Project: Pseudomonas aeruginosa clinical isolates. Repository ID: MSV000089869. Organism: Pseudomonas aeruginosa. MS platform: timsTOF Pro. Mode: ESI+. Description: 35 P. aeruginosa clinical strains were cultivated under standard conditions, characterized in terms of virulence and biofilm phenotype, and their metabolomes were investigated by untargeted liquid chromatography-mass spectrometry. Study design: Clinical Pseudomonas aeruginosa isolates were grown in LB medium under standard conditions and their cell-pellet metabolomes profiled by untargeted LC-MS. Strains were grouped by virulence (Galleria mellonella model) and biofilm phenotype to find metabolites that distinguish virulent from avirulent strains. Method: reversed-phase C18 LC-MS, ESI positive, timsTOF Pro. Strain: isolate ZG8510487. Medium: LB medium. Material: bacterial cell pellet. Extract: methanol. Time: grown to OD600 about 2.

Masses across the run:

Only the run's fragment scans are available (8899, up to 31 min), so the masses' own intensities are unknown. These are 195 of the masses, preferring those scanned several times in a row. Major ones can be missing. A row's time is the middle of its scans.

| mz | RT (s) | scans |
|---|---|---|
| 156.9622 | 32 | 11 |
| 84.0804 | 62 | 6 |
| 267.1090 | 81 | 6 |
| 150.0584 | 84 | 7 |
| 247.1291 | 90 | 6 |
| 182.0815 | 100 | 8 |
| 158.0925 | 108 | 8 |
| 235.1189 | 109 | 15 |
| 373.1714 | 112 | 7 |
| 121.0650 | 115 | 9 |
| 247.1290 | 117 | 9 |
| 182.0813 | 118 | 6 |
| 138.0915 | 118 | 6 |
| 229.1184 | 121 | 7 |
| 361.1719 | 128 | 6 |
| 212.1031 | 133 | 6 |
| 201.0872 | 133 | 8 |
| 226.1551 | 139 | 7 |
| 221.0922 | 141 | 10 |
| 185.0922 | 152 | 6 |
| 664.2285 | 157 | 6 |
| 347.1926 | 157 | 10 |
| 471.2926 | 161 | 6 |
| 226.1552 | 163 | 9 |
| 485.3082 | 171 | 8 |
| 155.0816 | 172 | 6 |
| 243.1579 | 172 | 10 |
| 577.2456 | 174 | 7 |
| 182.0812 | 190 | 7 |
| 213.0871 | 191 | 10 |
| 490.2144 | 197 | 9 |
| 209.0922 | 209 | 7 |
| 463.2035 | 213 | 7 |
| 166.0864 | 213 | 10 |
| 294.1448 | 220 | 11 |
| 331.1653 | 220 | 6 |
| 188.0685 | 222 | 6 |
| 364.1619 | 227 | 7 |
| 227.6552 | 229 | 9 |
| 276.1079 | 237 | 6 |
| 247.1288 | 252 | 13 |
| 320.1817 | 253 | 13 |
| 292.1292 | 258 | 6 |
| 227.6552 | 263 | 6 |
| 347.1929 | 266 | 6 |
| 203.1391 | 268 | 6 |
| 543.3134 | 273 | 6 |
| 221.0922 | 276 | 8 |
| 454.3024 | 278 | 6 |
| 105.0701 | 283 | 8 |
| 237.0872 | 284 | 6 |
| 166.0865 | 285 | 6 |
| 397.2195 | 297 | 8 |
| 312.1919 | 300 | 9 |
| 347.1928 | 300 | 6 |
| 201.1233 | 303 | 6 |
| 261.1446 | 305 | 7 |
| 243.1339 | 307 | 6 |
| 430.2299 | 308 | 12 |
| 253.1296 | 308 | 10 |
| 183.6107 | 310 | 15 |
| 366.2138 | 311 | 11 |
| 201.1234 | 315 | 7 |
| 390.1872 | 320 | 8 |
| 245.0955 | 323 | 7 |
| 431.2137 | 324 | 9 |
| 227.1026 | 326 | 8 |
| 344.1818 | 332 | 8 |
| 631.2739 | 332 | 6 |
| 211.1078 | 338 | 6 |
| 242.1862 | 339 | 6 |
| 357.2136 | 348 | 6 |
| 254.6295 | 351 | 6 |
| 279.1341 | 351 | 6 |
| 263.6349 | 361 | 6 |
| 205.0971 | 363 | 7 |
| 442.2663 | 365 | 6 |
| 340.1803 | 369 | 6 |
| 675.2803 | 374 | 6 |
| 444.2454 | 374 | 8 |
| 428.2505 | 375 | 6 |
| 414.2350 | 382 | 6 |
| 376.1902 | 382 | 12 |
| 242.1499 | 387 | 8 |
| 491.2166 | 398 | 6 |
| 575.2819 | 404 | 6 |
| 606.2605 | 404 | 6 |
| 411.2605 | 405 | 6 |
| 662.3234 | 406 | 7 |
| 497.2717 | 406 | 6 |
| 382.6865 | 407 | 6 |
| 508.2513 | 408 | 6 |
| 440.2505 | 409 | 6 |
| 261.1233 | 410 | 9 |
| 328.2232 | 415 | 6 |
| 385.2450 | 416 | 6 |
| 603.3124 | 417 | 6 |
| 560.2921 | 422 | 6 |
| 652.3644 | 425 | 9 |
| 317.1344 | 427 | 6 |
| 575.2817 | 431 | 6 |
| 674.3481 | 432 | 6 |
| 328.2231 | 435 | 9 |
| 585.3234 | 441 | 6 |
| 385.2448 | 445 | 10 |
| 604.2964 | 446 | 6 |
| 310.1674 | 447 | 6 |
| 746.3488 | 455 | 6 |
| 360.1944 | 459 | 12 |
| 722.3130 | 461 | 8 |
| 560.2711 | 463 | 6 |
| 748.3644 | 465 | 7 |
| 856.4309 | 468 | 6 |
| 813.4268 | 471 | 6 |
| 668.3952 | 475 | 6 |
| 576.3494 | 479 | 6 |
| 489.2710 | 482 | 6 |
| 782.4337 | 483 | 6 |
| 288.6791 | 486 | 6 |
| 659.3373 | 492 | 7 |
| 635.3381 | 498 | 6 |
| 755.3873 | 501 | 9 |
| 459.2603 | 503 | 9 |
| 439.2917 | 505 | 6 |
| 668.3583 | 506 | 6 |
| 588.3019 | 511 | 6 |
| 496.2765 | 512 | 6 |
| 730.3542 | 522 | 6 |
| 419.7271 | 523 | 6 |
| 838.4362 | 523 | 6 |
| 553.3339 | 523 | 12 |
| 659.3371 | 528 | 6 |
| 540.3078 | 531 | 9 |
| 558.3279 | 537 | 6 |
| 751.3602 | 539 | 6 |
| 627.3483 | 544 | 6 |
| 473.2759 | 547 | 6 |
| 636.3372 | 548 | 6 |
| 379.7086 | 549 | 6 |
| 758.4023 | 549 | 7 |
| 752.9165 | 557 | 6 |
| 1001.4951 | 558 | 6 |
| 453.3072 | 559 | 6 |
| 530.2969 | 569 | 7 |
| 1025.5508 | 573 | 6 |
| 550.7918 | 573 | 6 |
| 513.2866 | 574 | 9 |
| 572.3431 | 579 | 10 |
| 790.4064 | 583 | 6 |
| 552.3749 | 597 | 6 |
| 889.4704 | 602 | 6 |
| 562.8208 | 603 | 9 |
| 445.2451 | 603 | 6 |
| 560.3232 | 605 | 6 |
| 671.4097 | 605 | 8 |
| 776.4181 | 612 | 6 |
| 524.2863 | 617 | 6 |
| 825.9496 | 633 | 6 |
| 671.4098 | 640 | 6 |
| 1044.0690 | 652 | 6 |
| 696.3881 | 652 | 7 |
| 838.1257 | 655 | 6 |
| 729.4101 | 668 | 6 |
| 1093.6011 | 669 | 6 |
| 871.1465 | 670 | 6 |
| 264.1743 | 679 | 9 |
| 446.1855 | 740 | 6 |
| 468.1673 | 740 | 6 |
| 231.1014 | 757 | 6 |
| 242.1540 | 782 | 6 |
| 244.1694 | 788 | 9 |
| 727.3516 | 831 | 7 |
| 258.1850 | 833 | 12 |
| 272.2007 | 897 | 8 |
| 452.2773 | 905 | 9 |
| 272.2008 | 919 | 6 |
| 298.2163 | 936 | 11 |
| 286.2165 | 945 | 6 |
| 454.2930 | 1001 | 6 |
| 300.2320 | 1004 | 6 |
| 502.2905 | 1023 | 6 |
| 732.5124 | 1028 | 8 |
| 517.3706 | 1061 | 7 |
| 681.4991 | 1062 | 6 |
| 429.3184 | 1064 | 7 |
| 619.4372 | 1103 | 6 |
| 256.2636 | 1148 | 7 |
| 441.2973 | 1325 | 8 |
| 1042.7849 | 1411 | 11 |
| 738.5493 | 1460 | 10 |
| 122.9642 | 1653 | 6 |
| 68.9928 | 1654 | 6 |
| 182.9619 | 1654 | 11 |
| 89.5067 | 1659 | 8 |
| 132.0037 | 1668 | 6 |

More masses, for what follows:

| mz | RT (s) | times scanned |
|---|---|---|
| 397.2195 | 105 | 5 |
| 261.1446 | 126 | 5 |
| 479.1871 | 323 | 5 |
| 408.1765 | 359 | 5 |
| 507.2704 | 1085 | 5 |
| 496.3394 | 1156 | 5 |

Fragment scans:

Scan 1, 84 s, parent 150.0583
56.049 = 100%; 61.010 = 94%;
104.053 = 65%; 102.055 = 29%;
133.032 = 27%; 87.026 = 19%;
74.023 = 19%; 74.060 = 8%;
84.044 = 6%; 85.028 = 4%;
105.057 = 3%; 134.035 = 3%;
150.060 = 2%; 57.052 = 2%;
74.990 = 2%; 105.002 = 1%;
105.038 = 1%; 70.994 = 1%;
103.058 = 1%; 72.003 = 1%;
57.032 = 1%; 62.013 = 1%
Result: C5H11NO2S, seen as [M+H]+. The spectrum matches Methionine, CSCCC(N)C(=O)O (MSI level 2).
Peak formulas, by exact mass:
  m/z 56.049 C3H6N+ (C2H6O2S lost)
  m/z 61.010 C2H5S+ (C3H7NO2 lost)
  m/z 74.023 C2H4NO2+ (C3H8S lost)
  m/z 74.060 C3H8NO+ (C2H4OS lost)
  m/z 74.990 C2H3OS+ (C3H9NO lost)
  m/z 84.044 C4H6NO+
  m/z 85.028 C4H5O2+
  m/z 87.026 C4H7S+ (CH5NO2 lost)
  m/z 102.055 C4H8NO2+ (CH4S lost)
  m/z 104.053 C4H10NS+ (CH2O2 lost)
  m/z 105.002 C3H5O2S+ (C2H7N lost)
  m/z 105.038 C4H9OS+ (CH3NO lost)
  m/z 133.032 C5H9O2S+ (NH3 lost)
  m/z 150.060 precursor

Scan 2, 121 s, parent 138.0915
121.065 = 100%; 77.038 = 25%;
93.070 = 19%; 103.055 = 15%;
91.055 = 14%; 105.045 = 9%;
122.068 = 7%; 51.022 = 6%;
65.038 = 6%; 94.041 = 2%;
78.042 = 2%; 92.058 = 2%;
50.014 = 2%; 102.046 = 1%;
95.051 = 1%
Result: Level 2: Tyramine | C8H11NO | [M+H]+ | NCCc1ccc(O)cc1 Ambiguous: m-Tyramine (NCCc1cccc(O)c1) fits too.
Peak formulas, by exact mass:
  m/z 65.038 C5H5+ (C3H7NO lost)
  m/z 77.038 C6H5+ (C2H7NO lost)
  m/z 91.055 C7H7+ (CH5NO lost)
  m/z 93.070 C7H9+ (CH3NO lost)
  m/z 103.055 C8H7+ (H2O + NH3 lost)
  m/z 121.065 C8H9O+ (NH3 lost)

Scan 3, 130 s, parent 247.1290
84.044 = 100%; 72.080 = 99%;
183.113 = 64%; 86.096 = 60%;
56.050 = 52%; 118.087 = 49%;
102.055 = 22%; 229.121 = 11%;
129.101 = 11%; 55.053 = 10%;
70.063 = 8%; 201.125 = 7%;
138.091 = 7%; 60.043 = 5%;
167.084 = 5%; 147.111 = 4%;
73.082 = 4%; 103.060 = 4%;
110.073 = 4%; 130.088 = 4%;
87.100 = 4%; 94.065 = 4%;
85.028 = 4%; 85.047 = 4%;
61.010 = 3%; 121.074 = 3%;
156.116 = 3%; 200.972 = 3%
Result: [M+H]+ of C10H18N2O5; a weak lead is H-glu-val-oh, CC(C)C(NC(=O)C(N)CCC(=O)O)C(=O)O or something close to it.
Peak formulas, by exact mass:
  m/z 56.050 C3H6N+
  m/z 72.080 C4H10N+
  m/z 84.044 C4H6NO+
  m/z 86.096 C5H12N+
  m/z 102.055 C4H8NO2+
  m/z 118.087 C5H12NO2+
  m/z 138.091 C8H12NO+
  m/z 183.113 C9H15N2O2+ (CH2O2 + H2O lost)
  m/z 201.125 C9H17N2O3+ (CH2O2 lost)

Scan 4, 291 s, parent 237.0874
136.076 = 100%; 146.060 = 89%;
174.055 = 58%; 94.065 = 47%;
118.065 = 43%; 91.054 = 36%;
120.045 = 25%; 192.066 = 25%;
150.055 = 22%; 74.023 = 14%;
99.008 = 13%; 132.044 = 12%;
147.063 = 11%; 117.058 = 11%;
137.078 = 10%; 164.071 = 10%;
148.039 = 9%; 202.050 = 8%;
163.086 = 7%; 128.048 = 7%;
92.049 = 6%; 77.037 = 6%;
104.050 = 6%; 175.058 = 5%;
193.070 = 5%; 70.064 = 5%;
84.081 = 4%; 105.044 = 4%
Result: Neutral formula C11H12N2O4 ([M+H]+); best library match Formylkynurenine, SMILES NC(CC(=O)c1ccccc1NC=O)C(=O)O.
Peak formulas, by exact mass:
  m/z 70.064 C4H8N+
  m/z 84.081 C5H10N+
  m/z 91.054 C7H7+
  m/z 94.065 C6H8N+
  m/z 99.008 C4H3O3+
  m/z 104.050 C7H6N+
  m/z 118.065 C8H8N+
  m/z 120.045 C7H6NO+ (*c1ccccc1NC=O)
  m/z 132.044 C8H6NO+
  m/z 136.076 C8H10NO+
  m/z 146.060 C9H8NO+ (C2H5NO3 lost)
  m/z 148.039 C8H6NO2+ (*C(=O)c1ccccc1NC=O)
  m/z 150.055 C8H8NO2+ (*C(=O)c1ccccc1NC=O)
  m/z 163.086 C9H11N2O+ (C2H2O3 lost)
  m/z 164.071 C9H10NO2+ (*CC(=O)c1ccccc1NC=O)
  m/z 174.055 C10H8NO2+ (CH5NO2 lost)
  m/z 192.066 C10H10NO3+ (CH3NO lost)
  m/z 202.050 C11H8NO3+ (H2O + NH3 lost)

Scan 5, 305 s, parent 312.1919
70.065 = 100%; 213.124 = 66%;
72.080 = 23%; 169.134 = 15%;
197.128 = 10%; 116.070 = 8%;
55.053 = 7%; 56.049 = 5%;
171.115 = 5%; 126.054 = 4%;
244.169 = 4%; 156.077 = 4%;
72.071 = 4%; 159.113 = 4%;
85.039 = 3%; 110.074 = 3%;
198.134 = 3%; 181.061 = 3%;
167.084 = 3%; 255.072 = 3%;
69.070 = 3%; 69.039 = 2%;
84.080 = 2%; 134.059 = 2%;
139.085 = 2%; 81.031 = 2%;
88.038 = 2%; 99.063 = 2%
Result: Tentative: Val-pro-pro (C15H25N3O4, [M+H]+), CC(C)C(N)C(=O)N1CCCC1C(=O)N1CCCC1C(=O)O, or a close isomer.
Peak formulas, by exact mass:
  m/z 70.065 C4H8N+
  m/z 72.080 C4H10N+
  m/z 116.070 C5H10NO2+
  m/z 169.134 C9H17N2O+
  m/z 197.128 C10H17N2O2+
  m/z 213.124 C10H17N2O3+ (C5H9NO lost)

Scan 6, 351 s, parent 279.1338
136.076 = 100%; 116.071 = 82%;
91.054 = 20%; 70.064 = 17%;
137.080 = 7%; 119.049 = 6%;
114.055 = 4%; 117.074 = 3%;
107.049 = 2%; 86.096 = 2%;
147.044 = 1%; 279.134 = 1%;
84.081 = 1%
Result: Putatively tyrosyl-proline (C14H18N2O4, [M+H]+): NC(Cc1ccc(O)cc1)C(=O)N1CCCC1C(=O)O.
Peak formulas, by exact mass:
  m/z 70.064 C4H8N+ pyrrolinium (proline/pyrrolidine immonium)
  m/z 91.054 C7H7+ benzyl/tropylium
  m/z 114.055 C5H8NO2+ (*N1CCCC1C(=O)O)
  m/z 116.071 C5H10NO2+ (*N1CCCC1C(=O)O)
  m/z 119.049 C8H7O+
  m/z 136.076 C8H10NO+ tyrosine immonium
  m/z 147.044 C9H7O2+
  m/z 279.134 precursor

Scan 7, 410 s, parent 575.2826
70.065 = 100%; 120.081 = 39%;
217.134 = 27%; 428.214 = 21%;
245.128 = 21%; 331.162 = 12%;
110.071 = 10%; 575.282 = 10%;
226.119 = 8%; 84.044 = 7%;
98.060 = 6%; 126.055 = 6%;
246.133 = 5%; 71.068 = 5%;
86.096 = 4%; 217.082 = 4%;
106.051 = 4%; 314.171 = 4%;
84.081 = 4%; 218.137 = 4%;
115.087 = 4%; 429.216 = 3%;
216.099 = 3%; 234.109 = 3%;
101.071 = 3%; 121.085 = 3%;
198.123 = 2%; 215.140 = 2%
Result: [M+H]+ of C27H38N6O8; probably NC(=O)CCC(NC(=O)C1CCCN1C(=O)C1CCCN1C(=O)C(N)Cc1ccccc1)C(=O)NC(CO)C(=O)O or a near isomer.
Peak formulas, by exact mass:
  m/z 70.065 C4H8N+
  m/z 84.044 C4H6NO+
  m/z 86.096 C5H12N+
  m/z 98.060 C5H8NO+
  m/z 106.051 C3H8NO3+
  m/z 110.071 C5H8N3+
  m/z 120.081 C8H10N+
  m/z 126.055 C6H8NO2+
  m/z 217.082 C8H13N2O5+
  m/z 217.134 C13H17N2O+
  m/z 226.119 C10H16N3O3+
  m/z 245.128 C14H17N2O2+
  m/z 331.162 C13H23N4O6+
  m/z 428.214 C18H30N5O7+
  m/z 575.282 precursor

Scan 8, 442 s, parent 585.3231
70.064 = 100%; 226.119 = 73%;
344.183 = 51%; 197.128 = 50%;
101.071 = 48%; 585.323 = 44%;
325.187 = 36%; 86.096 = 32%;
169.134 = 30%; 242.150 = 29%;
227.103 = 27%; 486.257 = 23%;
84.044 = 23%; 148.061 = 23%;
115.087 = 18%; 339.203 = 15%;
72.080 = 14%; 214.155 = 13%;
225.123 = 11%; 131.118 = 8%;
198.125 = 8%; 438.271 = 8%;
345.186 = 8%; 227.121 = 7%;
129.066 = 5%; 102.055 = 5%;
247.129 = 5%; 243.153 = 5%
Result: [M+H]+ of C26H44N6O9; a weak lead is CC(C)CC(NC(=O)C(CCC(N)=O)NC(=O)C1CCCN1C(=O)C(N)C(C)C)C(=O)NC(CCC(=O)O)C(=O)O or something close to it.
Peak formulas, by exact mass:
  m/z 70.064 C4H8N+
  m/z 72.080 C4H10N+
  m/z 84.044 C4H6NO+
  m/z 86.096 C5H12N+
  m/z 101.071 C4H9N2O+
  m/z 102.055 C4H8NO2+
  m/z 115.087 C5H11N2O+
  m/z 129.066 C5H9N2O2+
  m/z 131.118 C6H15N2O+
  m/z 148.061 C5H10NO4+
  m/z 169.134 C9H17N2O+
  m/z 197.128 C10H17N2O2+
  m/z 214.155 C10H20N3O2+
  m/z 225.123 C11H17N2O3+
  m/z 226.119 C10H16N3O3+
  m/z 227.103 C10H15N2O4+
  m/z 242.150 C11H20N3O3+
  m/z 247.129 C10H19N2O5+
  m/z 325.187 C15H25N4O4+
  m/z 339.203 C16H27N4O4+
  m/z 344.183 C15H26N3O6+
  m/z 486.257 C21H36N5O8+ (C5H9NO lost)
  m/z 585.323 precursor
Candidates for C26H44N6O9 [M+H]+, with the chance of each:
  CC(C)CC(NC(=O)C(CCC(N)=O)NC(=O)C1CCCN1C(=O)C(N)C(C)C)C(=O)NC(CCC(=O)O)C(=O)O 0.13
  something else 0.87

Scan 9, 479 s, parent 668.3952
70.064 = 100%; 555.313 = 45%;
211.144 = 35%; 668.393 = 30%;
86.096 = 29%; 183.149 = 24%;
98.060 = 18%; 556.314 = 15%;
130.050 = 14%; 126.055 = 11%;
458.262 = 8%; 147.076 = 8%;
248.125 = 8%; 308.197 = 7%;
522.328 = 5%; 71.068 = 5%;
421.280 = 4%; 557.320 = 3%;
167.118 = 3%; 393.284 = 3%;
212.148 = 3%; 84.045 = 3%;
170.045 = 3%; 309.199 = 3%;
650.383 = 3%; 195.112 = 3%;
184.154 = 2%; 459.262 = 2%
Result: [M+H]+ of C31H53N7O9; a weak lead is CCC(C)C(N)C(=O)N1CCCC1C(=O)N1CCCC1C(=O)NC(CC(C)C)C(=O)NC(C(=O)NC(CCC(N)=O)C(=O)O)C(C)O or something close to it.
Peak formulas, by exact mass:
  m/z 70.064 C4H8N+
  m/z 86.096 C5H12N+
  m/z 98.060 C5H8NO+
  m/z 126.055 C6H8NO2+
  m/z 130.050 C5H8NO3+
  m/z 147.076 C5H11N2O3+
  m/z 183.149 C10H19N2O+
  m/z 211.144 C11H19N2O2+
  m/z 248.125 C9H18N3O5+
  m/z 308.197 C16H26N3O3+
  m/z 458.262 C20H36N5O7+
  m/z 522.328 C26H44N5O6+
  m/z 555.313 C25H43N6O8+
  m/z 668.393 precursor
Candidates for C31H53N7O9 [M+H]+, with the chance of each:
  CCC(C)C(N)C(=O)N1CCCC1C(=O)N1CCCC1C(=O)NC(CC(C)C)C(=O)NC(C(=O)NC(CCC(N)=O)C(=O)O)C(C)O 0.20
  something else 0.80

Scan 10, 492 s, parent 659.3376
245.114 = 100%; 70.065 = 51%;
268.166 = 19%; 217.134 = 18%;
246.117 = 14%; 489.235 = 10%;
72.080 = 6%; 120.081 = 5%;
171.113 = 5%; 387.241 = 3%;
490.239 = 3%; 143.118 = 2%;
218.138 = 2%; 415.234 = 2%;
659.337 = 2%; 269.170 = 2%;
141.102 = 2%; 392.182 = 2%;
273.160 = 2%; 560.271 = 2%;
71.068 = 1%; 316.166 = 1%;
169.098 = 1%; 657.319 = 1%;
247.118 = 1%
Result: [M+H]+ of C32H46N6O9; probably CC(NC(=O)C(N)C(C)C)C(=O)N1CCCC1C(=O)NC(Cc1ccccc1)C(=O)N1CCCC1C(=O)NC(CCC(=O)O)C(=O)O or a near isomer. Class: Carboxylic acids and derivatives.
Peak formulas, by exact mass:
  m/z 70.065 C4H8N+
  m/z 72.080 C4H10N+
  m/z 120.081 C8H10N+
  m/z 171.113 C8H15N2O2+
  m/z 217.134 C13H17N2O+
  m/z 268.166 C13H22N3O3+
  m/z 489.235 C24H33N4O7+
  m/z 659.337 precursor

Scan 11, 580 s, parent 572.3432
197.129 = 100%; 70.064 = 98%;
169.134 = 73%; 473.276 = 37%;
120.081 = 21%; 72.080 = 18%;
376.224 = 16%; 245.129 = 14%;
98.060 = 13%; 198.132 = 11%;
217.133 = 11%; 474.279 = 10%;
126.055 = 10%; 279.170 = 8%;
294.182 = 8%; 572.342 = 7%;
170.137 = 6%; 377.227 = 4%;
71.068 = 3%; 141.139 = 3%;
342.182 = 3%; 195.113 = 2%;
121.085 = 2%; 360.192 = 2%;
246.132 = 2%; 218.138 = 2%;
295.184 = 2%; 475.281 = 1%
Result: [M+H]+ of C30H45N5O6; a weak lead is CC(C)CC(NC(=O)C(Cc1ccccc1)NC(=O)C1CCCN1C(=O)C1CCCN1C(=O)C(N)C(C)C)C(=O)O or something close to it.
Peak formulas, by exact mass:
  m/z 70.064 C4H8N+
  m/z 72.080 C4H10N+
  m/z 98.060 C5H8NO+
  m/z 120.081 C8H10N+
  m/z 126.055 C6H8NO2+
  m/z 169.134 C9H17N2O+
  m/z 197.129 C10H17N2O2+
  m/z 217.133 C13H17N2O+
  m/z 245.129 C14H17N2O2+
  m/z 279.170 C15H23N2O3+
  m/z 294.182 C15H24N3O3+
  m/z 376.224 C20H30N3O4+
  m/z 473.276 C25H37N4O5+ (C5H9NO lost)
  m/z 572.342 precursor

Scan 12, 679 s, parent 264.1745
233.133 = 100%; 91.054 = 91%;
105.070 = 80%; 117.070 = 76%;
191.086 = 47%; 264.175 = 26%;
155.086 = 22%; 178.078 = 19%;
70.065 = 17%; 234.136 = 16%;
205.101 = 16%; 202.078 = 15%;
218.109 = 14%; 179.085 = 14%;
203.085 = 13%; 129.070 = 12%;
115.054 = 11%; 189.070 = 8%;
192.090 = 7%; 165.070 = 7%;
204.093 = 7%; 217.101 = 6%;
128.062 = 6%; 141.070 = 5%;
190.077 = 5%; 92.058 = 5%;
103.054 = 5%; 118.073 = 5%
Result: Nortriptyline, C19H21N, [M+H]+, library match (level 2). SMILES CNCCC=C1c2ccccc2CCc2ccccc21.
Peak formulas, by exact mass:
  m/z 70.065 C4H8N+
  m/z 91.054 C7H7+ benzyl/tropylium
  m/z 103.054 C8H7+
  m/z 105.070 C8H9+
  m/z 115.054 C9H7+
  m/z 117.070 C9H9+
  m/z 129.070 C10H9+
  m/z 141.070 C11H9+
  m/z 155.086 C12H11+
  m/z 165.070 C13H9+ (C6H13N lost)
  m/z 178.078 C14H10+•
  m/z 179.085 C14H11+ (C5H11N lost)
  m/z 191.086 C15H11+ (C4H11N lost)
  m/z 205.101 C16H13+ (*C=C1c2ccccc2CCc2ccccc21)
  m/z 218.109 C17H14+•
  m/z 233.133 C18H17+ (CH5N lost)
  m/z 264.175 precursor

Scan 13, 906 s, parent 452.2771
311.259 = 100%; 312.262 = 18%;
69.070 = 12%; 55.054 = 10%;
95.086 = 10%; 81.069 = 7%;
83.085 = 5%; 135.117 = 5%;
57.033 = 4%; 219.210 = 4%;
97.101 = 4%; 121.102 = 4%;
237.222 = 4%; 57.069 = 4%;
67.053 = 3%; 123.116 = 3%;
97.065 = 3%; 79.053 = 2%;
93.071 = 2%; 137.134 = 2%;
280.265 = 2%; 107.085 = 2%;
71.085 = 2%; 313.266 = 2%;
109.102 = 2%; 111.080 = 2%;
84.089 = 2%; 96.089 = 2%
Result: LPE 16:1, C21H42NO7P, [M+H]+; lysophosphatidylethanolamine by its class-specific fragments. The chain is known only by its carbons and double bonds.
Peak formulas, by exact mass:
  m/z 55.054 C4H7+
  m/z 57.033 C3H5O+
  m/z 69.070 C5H9+
  m/z 81.069 C6H9+
  m/z 83.085 C6H11+
  m/z 95.086 C7H11+
  m/z 97.101 C7H13+
  m/z 121.102 C9H13+
  m/z 135.117 C10H15+
  m/z 219.210 C16H27+
  m/z 237.222 C16H29O+
  m/z 311.259 C19H35O3+

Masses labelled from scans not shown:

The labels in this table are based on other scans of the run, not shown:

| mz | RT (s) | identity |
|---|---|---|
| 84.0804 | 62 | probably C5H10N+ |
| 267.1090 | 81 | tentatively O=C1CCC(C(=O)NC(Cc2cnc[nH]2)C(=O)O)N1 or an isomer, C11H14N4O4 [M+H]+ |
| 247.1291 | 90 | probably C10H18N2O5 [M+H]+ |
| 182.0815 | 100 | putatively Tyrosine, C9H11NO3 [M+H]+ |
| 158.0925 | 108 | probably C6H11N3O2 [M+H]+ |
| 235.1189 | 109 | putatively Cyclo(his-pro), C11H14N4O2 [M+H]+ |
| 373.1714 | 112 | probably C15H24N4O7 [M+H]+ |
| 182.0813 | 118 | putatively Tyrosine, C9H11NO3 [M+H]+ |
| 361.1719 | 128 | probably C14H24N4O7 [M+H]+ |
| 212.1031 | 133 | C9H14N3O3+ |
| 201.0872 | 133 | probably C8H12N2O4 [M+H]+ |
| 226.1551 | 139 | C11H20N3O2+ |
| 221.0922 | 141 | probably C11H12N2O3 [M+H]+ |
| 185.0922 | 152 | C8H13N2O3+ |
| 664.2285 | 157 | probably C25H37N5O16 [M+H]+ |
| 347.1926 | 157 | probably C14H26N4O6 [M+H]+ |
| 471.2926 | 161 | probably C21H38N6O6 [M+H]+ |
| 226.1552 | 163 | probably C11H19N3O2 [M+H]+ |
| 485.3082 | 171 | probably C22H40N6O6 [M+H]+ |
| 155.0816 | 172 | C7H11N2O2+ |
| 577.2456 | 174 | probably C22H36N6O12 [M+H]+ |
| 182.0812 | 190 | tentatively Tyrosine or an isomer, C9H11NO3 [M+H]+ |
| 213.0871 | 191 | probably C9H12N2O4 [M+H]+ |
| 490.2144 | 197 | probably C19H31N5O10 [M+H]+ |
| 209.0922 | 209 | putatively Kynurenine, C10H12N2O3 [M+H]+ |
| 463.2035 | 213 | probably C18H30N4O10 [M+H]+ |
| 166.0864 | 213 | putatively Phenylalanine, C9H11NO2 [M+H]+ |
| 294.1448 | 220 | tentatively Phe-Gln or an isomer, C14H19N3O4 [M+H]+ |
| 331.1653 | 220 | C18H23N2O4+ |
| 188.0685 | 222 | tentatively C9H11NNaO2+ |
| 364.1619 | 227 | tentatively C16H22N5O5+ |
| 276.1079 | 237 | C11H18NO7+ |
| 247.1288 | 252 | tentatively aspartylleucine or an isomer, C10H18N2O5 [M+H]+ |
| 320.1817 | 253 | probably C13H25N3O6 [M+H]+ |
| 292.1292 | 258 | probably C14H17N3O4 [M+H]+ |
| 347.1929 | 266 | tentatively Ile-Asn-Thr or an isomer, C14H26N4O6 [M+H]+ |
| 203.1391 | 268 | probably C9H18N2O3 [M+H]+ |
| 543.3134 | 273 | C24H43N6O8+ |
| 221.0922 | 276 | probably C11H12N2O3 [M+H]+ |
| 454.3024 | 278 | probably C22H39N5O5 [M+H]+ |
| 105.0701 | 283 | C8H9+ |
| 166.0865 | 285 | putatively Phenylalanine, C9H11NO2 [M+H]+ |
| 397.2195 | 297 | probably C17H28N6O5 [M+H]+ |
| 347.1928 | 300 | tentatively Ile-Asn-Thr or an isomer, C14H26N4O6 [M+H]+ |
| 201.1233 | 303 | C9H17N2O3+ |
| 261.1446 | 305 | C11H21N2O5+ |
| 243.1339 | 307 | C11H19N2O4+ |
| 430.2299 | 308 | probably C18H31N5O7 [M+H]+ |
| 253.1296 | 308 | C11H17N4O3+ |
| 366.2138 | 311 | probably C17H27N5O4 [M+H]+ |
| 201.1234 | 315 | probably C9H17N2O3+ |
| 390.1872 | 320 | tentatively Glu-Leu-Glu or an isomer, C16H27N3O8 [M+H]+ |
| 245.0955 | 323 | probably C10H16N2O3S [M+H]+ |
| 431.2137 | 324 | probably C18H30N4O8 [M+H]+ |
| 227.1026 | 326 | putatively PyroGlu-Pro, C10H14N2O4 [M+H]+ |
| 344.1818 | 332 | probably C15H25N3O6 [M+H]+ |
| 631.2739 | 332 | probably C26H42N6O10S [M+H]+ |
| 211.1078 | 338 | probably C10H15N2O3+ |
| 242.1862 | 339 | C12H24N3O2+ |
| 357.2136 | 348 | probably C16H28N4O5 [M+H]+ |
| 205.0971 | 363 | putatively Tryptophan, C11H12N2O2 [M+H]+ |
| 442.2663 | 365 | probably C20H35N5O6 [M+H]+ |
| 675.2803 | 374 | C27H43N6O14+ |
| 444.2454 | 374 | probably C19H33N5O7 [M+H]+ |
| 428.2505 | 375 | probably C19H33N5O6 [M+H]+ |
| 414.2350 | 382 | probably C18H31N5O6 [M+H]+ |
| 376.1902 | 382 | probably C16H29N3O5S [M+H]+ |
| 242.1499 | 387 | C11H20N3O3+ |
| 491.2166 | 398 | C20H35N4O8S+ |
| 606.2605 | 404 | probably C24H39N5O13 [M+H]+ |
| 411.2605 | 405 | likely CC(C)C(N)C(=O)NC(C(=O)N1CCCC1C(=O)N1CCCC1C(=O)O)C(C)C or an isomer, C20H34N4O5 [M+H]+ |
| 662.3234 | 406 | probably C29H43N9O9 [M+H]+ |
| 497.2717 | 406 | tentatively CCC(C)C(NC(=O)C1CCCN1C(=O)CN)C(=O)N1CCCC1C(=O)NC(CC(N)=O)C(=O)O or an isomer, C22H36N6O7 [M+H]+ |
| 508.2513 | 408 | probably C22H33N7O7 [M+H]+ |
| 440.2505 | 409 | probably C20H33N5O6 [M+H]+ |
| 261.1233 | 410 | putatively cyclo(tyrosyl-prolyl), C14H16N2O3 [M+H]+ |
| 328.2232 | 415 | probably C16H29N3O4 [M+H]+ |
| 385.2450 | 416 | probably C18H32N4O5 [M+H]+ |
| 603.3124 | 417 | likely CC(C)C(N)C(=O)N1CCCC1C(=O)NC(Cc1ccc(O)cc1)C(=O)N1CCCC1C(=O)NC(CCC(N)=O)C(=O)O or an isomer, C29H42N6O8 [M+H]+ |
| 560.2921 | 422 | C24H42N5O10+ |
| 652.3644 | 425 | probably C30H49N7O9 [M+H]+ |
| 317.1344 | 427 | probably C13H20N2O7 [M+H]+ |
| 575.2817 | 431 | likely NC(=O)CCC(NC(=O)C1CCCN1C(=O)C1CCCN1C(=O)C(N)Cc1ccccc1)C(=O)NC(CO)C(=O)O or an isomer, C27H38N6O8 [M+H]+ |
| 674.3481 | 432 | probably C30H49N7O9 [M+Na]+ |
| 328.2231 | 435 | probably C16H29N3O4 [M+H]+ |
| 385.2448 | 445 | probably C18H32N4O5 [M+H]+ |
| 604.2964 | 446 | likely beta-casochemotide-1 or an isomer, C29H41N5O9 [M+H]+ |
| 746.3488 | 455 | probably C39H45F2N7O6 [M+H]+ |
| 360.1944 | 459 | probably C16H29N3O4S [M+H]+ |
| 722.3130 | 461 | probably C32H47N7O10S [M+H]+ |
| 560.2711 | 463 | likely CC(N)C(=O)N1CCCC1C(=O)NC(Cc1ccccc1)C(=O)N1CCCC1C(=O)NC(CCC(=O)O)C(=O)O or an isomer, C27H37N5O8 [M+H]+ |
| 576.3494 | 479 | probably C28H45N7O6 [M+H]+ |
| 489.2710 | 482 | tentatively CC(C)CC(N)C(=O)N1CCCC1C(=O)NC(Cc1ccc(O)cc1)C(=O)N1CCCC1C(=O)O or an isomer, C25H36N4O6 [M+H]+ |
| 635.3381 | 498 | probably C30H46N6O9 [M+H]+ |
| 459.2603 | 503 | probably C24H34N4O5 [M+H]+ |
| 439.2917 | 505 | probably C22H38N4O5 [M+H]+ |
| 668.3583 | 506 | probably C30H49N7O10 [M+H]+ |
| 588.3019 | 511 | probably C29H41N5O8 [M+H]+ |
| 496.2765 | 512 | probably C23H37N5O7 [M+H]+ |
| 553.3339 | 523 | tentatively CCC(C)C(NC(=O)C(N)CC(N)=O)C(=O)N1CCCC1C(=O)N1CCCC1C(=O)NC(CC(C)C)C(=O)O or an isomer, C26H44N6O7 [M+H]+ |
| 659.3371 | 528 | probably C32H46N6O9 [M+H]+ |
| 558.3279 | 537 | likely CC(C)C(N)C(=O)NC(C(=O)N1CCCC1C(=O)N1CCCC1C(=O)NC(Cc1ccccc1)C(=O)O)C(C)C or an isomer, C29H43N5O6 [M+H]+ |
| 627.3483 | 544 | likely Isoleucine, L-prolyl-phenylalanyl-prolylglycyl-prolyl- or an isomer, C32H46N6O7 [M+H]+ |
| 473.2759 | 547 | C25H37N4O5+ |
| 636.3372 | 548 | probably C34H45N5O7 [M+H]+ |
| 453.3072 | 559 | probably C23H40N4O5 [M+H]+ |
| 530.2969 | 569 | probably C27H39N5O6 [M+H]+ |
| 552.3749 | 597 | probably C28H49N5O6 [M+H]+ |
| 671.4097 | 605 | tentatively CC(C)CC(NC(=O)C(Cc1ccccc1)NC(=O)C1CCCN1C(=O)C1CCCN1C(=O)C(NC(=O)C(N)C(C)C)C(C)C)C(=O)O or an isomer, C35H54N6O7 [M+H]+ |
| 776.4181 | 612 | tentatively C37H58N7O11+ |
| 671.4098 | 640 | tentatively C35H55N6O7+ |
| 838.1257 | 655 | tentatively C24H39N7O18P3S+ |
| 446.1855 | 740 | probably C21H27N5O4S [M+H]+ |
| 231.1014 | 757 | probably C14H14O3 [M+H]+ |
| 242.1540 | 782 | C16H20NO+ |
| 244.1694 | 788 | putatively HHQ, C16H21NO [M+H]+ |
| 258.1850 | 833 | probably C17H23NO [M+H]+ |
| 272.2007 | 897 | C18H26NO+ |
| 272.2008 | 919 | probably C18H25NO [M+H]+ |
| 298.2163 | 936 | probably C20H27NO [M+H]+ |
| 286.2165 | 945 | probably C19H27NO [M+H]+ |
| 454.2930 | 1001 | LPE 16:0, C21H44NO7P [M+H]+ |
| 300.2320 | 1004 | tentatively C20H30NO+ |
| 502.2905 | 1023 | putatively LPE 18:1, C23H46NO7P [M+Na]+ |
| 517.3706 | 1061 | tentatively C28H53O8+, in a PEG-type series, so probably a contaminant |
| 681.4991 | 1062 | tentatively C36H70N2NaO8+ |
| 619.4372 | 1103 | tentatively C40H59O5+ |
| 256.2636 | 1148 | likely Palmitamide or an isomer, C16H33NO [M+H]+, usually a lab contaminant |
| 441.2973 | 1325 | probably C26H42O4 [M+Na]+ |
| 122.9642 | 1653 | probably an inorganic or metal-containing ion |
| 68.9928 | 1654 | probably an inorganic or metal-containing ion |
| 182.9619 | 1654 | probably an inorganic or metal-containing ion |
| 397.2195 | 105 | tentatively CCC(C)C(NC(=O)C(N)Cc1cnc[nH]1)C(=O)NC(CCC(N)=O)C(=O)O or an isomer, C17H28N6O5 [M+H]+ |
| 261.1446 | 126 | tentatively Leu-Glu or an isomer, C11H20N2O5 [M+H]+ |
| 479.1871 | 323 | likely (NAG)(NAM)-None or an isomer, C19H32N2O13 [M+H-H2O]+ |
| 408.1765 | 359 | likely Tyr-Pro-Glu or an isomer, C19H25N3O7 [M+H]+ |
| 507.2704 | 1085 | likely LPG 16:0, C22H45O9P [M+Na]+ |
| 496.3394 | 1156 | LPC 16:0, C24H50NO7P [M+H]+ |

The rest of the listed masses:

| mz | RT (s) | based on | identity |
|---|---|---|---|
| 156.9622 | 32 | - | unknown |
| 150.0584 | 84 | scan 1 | putatively Methionine, C5H11NO2S [M+H]+ |
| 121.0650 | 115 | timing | probably [M+H-NH3]+ of the molecule that gives 138.0915 (putatively Tyramine or an isomer) |
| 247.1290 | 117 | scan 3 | tentatively H-glu-val-oh or an isomer, C10H18N2O5 [M+H]+ |
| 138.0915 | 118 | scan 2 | putatively Tyramine or an isomer, C8H11NO [M+H]+ |
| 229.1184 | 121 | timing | probably [M+H-H2O]+ of the molecule that gives 247.1290 (tentatively H-glu-val-oh or an isomer) |
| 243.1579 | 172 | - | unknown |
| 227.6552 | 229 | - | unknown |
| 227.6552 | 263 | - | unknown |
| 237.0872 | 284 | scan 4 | putatively Formylkynurenine, C11H12N2O4 [M+H]+ |
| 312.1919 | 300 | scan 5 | tentatively Val-pro-pro or an isomer, C15H25N3O4 [M+H]+ |
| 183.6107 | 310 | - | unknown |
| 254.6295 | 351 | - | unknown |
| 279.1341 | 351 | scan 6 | putatively tyrosyl-proline, C14H18N2O4 [M+H]+ |
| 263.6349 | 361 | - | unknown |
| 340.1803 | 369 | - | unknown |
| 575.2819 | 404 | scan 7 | likely NC(=O)CCC(NC(=O)C1CCCN1C(=O)C1CCCN1C(=O)C(N)Cc1ccccc1)C(=O)NC(CO)C(=O)O or an isomer, C27H38N6O8 [M+H]+ |
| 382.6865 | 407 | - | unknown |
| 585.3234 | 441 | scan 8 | tentatively CC(C)CC(NC(=O)C(CCC(N)=O)NC(=O)C1CCCN1C(=O)C(N)C(C)C)C(=O)NC(CCC(=O)O)C(=O)O or an isomer, C26H44N6O9 [M+H]+ |
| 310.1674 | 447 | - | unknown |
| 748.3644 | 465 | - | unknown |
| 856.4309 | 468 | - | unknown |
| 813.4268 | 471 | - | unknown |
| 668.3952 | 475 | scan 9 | tentatively CCC(C)C(N)C(=O)N1CCCC1C(=O)N1CCCC1C(=O)NC(CC(C)C)C(=O)NC(C(=O)NC(CCC(N)=O)C(=O)O)C(C)O or an isomer, C31H53N7O9 [M+H]+ |
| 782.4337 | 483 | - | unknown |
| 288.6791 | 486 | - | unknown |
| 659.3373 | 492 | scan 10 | likely CC(NC(=O)C(N)C(C)C)C(=O)N1CCCC1C(=O)NC(Cc1ccccc1)C(=O)N1CCCC1C(=O)NC(CCC(=O)O)C(=O)O or an isomer, C32H46N6O9 [M+H]+ |
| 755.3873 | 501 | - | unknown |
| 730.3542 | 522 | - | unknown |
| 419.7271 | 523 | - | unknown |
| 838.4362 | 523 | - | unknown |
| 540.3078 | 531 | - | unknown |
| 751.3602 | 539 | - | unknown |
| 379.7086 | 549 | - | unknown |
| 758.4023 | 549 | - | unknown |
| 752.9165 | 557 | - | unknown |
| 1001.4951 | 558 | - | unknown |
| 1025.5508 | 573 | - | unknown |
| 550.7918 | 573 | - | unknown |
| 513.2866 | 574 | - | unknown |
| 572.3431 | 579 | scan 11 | tentatively CC(C)CC(NC(=O)C(Cc1ccccc1)NC(=O)C1CCCN1C(=O)C1CCCN1C(=O)C(N)C(C)C)C(=O)O or an isomer, C30H45N5O6 [M+H]+ |
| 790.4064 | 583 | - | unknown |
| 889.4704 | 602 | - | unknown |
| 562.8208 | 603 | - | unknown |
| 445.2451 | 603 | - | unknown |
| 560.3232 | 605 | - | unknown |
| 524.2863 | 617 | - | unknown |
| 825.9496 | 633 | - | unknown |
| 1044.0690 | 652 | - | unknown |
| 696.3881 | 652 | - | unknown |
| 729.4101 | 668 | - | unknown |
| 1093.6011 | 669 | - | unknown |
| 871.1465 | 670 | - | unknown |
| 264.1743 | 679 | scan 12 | putatively Nortriptyline, C19H21N [M+H]+ |
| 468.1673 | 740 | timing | probably [M+Na]+ of the molecule that gives 446.1855 (C21H27N5O4S) |
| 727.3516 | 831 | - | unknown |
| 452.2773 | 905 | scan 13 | LPE 16:1, C21H42NO7P [M+H]+ |
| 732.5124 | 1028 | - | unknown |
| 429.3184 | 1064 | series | probably an ethoxylated polymer, one of a series 44.026 Da apart in neutral mass |
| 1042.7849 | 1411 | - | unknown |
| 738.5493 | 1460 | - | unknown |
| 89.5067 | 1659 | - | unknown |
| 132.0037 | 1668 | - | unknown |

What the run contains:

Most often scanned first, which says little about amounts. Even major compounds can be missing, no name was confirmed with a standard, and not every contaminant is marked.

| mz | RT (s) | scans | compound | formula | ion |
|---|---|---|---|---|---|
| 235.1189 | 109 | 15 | putatively Cyclo(his-pro) | C11H14N4O2 | [M+H]+ |
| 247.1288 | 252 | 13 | tentatively aspartylleucine or an isomer | C10H18N2O5 | [M+H]+ |
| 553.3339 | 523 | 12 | tentatively CCC(C)C(NC(=O)C(N)CC(N)=O)C(=O)N1CCCC1C(=O)N1CCCC1C(=O)NC(CC(C)C)C(=O)O or an isomer | C26H44N6O7 | [M+H]+ |
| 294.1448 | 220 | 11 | tentatively Phe-Gln or an isomer | C14H19N3O4 | [M+H]+ |
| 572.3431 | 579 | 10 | tentatively CC(C)CC(NC(=O)C(Cc1ccccc1)NC(=O)C1CCCN1C(=O)C1CCCN1C(=O)C(N)C(C)C)C(=O)O or an isomer | C30H45N5O6 | [M+H]+ |
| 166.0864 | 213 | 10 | putatively Phenylalanine | C9H11NO2 | [M+H]+ |
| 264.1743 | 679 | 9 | putatively Nortriptyline | C19H21N | [M+H]+ |
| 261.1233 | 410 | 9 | putatively cyclo(tyrosyl-prolyl) | C14H16N2O3 | [M+H]+ |
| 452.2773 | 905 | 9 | LPE 16:1 | C21H42NO7P | [M+H]+ |
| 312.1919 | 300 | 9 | tentatively Val-pro-pro or an isomer | C15H25N3O4 | [M+H]+ |
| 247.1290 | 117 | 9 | tentatively H-glu-val-oh or an isomer | C10H18N2O5 | [M+H]+ |
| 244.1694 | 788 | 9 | putatively HHQ | C16H21NO | [M+H]+ |
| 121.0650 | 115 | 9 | putatively Tyramine or an isomer | C8H11NO | probably [M+H-NH3]+ |
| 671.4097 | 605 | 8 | tentatively CC(C)CC(NC(=O)C(Cc1ccccc1)NC(=O)C1CCCN1C(=O)C1CCCN1C(=O)C(NC(=O)C(N)C(C)C)C(C)C)C(=O)O or an isomer | C35H54N6O7 | [M+H]+ |
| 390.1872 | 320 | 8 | tentatively Glu-Leu-Glu or an isomer | C16H27N3O8 | [M+H]+ |
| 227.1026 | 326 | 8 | putatively PyroGlu-Pro | C10H14N2O4 | [M+H]+ |
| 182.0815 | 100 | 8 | putatively Tyrosine | C9H11NO3 | [M+H]+ |
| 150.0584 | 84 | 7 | putatively Methionine | C5H11NO2S | [M+H]+ |
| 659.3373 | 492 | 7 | likely CC(NC(=O)C(N)C(C)C)C(=O)N1CCCC1C(=O)NC(Cc1ccccc1)C(=O)N1CCCC1C(=O)NC(CCC(=O)O)C(=O)O or an isomer | C32H46N6O9 | [M+H]+ |
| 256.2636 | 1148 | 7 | likely Palmitamide or an isomer, usually a lab contaminant | C16H33NO | [M+H]+ |
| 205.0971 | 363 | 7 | putatively Tryptophan | C11H12N2O2 | [M+H]+ |
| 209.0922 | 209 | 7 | putatively Kynurenine | C10H12N2O3 | [M+H]+ |
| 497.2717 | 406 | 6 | tentatively CCC(C)C(NC(=O)C1CCCN1C(=O)CN)C(=O)N1CCCC1C(=O)NC(CC(N)=O)C(=O)O or an isomer | C22H36N6O7 | [M+H]+ |
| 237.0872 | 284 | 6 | putatively Formylkynurenine | C11H12N2O4 | [M+H]+ |
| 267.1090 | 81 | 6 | tentatively O=C1CCC(C(=O)NC(Cc2cnc[nH]2)C(=O)O)N1 or an isomer | C11H14N4O4 | [M+H]+ |
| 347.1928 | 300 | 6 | tentatively Ile-Asn-Thr or an isomer | C14H26N4O6 | [M+H]+ |
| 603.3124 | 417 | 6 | likely CC(C)C(N)C(=O)N1CCCC1C(=O)NC(Cc1ccc(O)cc1)C(=O)N1CCCC1C(=O)NC(CCC(N)=O)C(=O)O or an isomer | C29H42N6O8 | [M+H]+ |
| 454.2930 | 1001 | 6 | LPE 16:0 | C21H44NO7P | [M+H]+ |
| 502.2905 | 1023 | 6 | putatively LPE 18:1 | C23H46NO7P | [M+Na]+ |
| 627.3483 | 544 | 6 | likely Isoleucine, L-prolyl-phenylalanyl-prolylglycyl-prolyl- or an isomer | C32H46N6O7 | [M+H]+ |
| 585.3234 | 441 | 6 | tentatively CC(C)CC(NC(=O)C(CCC(N)=O)NC(=O)C1CCCN1C(=O)C(N)C(C)C)C(=O)NC(CCC(=O)O)C(=O)O or an isomer | C26H44N6O9 | [M+H]+ |
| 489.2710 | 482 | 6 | tentatively CC(C)CC(N)C(=O)N1CCCC1C(=O)NC(Cc1ccc(O)cc1)C(=O)N1CCCC1C(=O)O or an isomer | C25H36N4O6 | [M+H]+ |
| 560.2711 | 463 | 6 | likely CC(N)C(=O)N1CCCC1C(=O)NC(Cc1ccccc1)C(=O)N1CCCC1C(=O)NC(CCC(=O)O)C(=O)O or an isomer | C27H37N5O8 | [M+H]+ |
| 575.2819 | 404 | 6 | likely NC(=O)CCC(NC(=O)C1CCCN1C(=O)C1CCCN1C(=O)C(N)Cc1ccccc1)C(=O)NC(CO)C(=O)O or an isomer | C27H38N6O8 | [M+H]+ |
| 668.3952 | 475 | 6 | tentatively CCC(C)C(N)C(=O)N1CCCC1C(=O)N1CCCC1C(=O)NC(CC(C)C)C(=O)NC(C(=O)NC(CCC(N)=O)C(=O)O)C(C)O or an isomer | C31H53N7O9 | [M+H]+ |
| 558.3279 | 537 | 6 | likely CC(C)C(N)C(=O)NC(C(=O)N1CCCC1C(=O)N1CCCC1C(=O)NC(Cc1ccccc1)C(=O)O)C(C)C or an isomer | C29H43N5O6 | [M+H]+ |
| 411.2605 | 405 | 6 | likely CC(C)C(N)C(=O)NC(C(=O)N1CCCC1C(=O)N1CCCC1C(=O)O)C(C)C or an isomer | C20H34N4O5 | [M+H]+ |
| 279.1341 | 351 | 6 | putatively tyrosyl-proline | C14H18N2O4 | [M+H]+ |
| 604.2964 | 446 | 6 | likely beta-casochemotide-1 or an isomer | C29H41N5O9 | [M+H]+ |
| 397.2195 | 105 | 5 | tentatively CCC(C)C(NC(=O)C(N)Cc1cnc[nH]1)C(=O)NC(CCC(N)=O)C(=O)O or an isomer | C17H28N6O5 | [M+H]+ |
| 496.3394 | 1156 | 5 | LPC 16:0 | C24H50NO7P | [M+H]+ |
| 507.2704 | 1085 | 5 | likely LPG 16:0 | C22H45O9P | [M+Na]+ |
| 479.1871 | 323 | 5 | likely (NAG)(NAM)-None or an isomer | C19H32N2O13 | [M+H-H2O]+ |
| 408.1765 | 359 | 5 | likely Tyr-Pro-Glu or an isomer | C19H25N3O7 | [M+H]+ |
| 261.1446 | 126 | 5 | tentatively Leu-Glu or an isomer | C11H20N2O5 | [M+H]+ |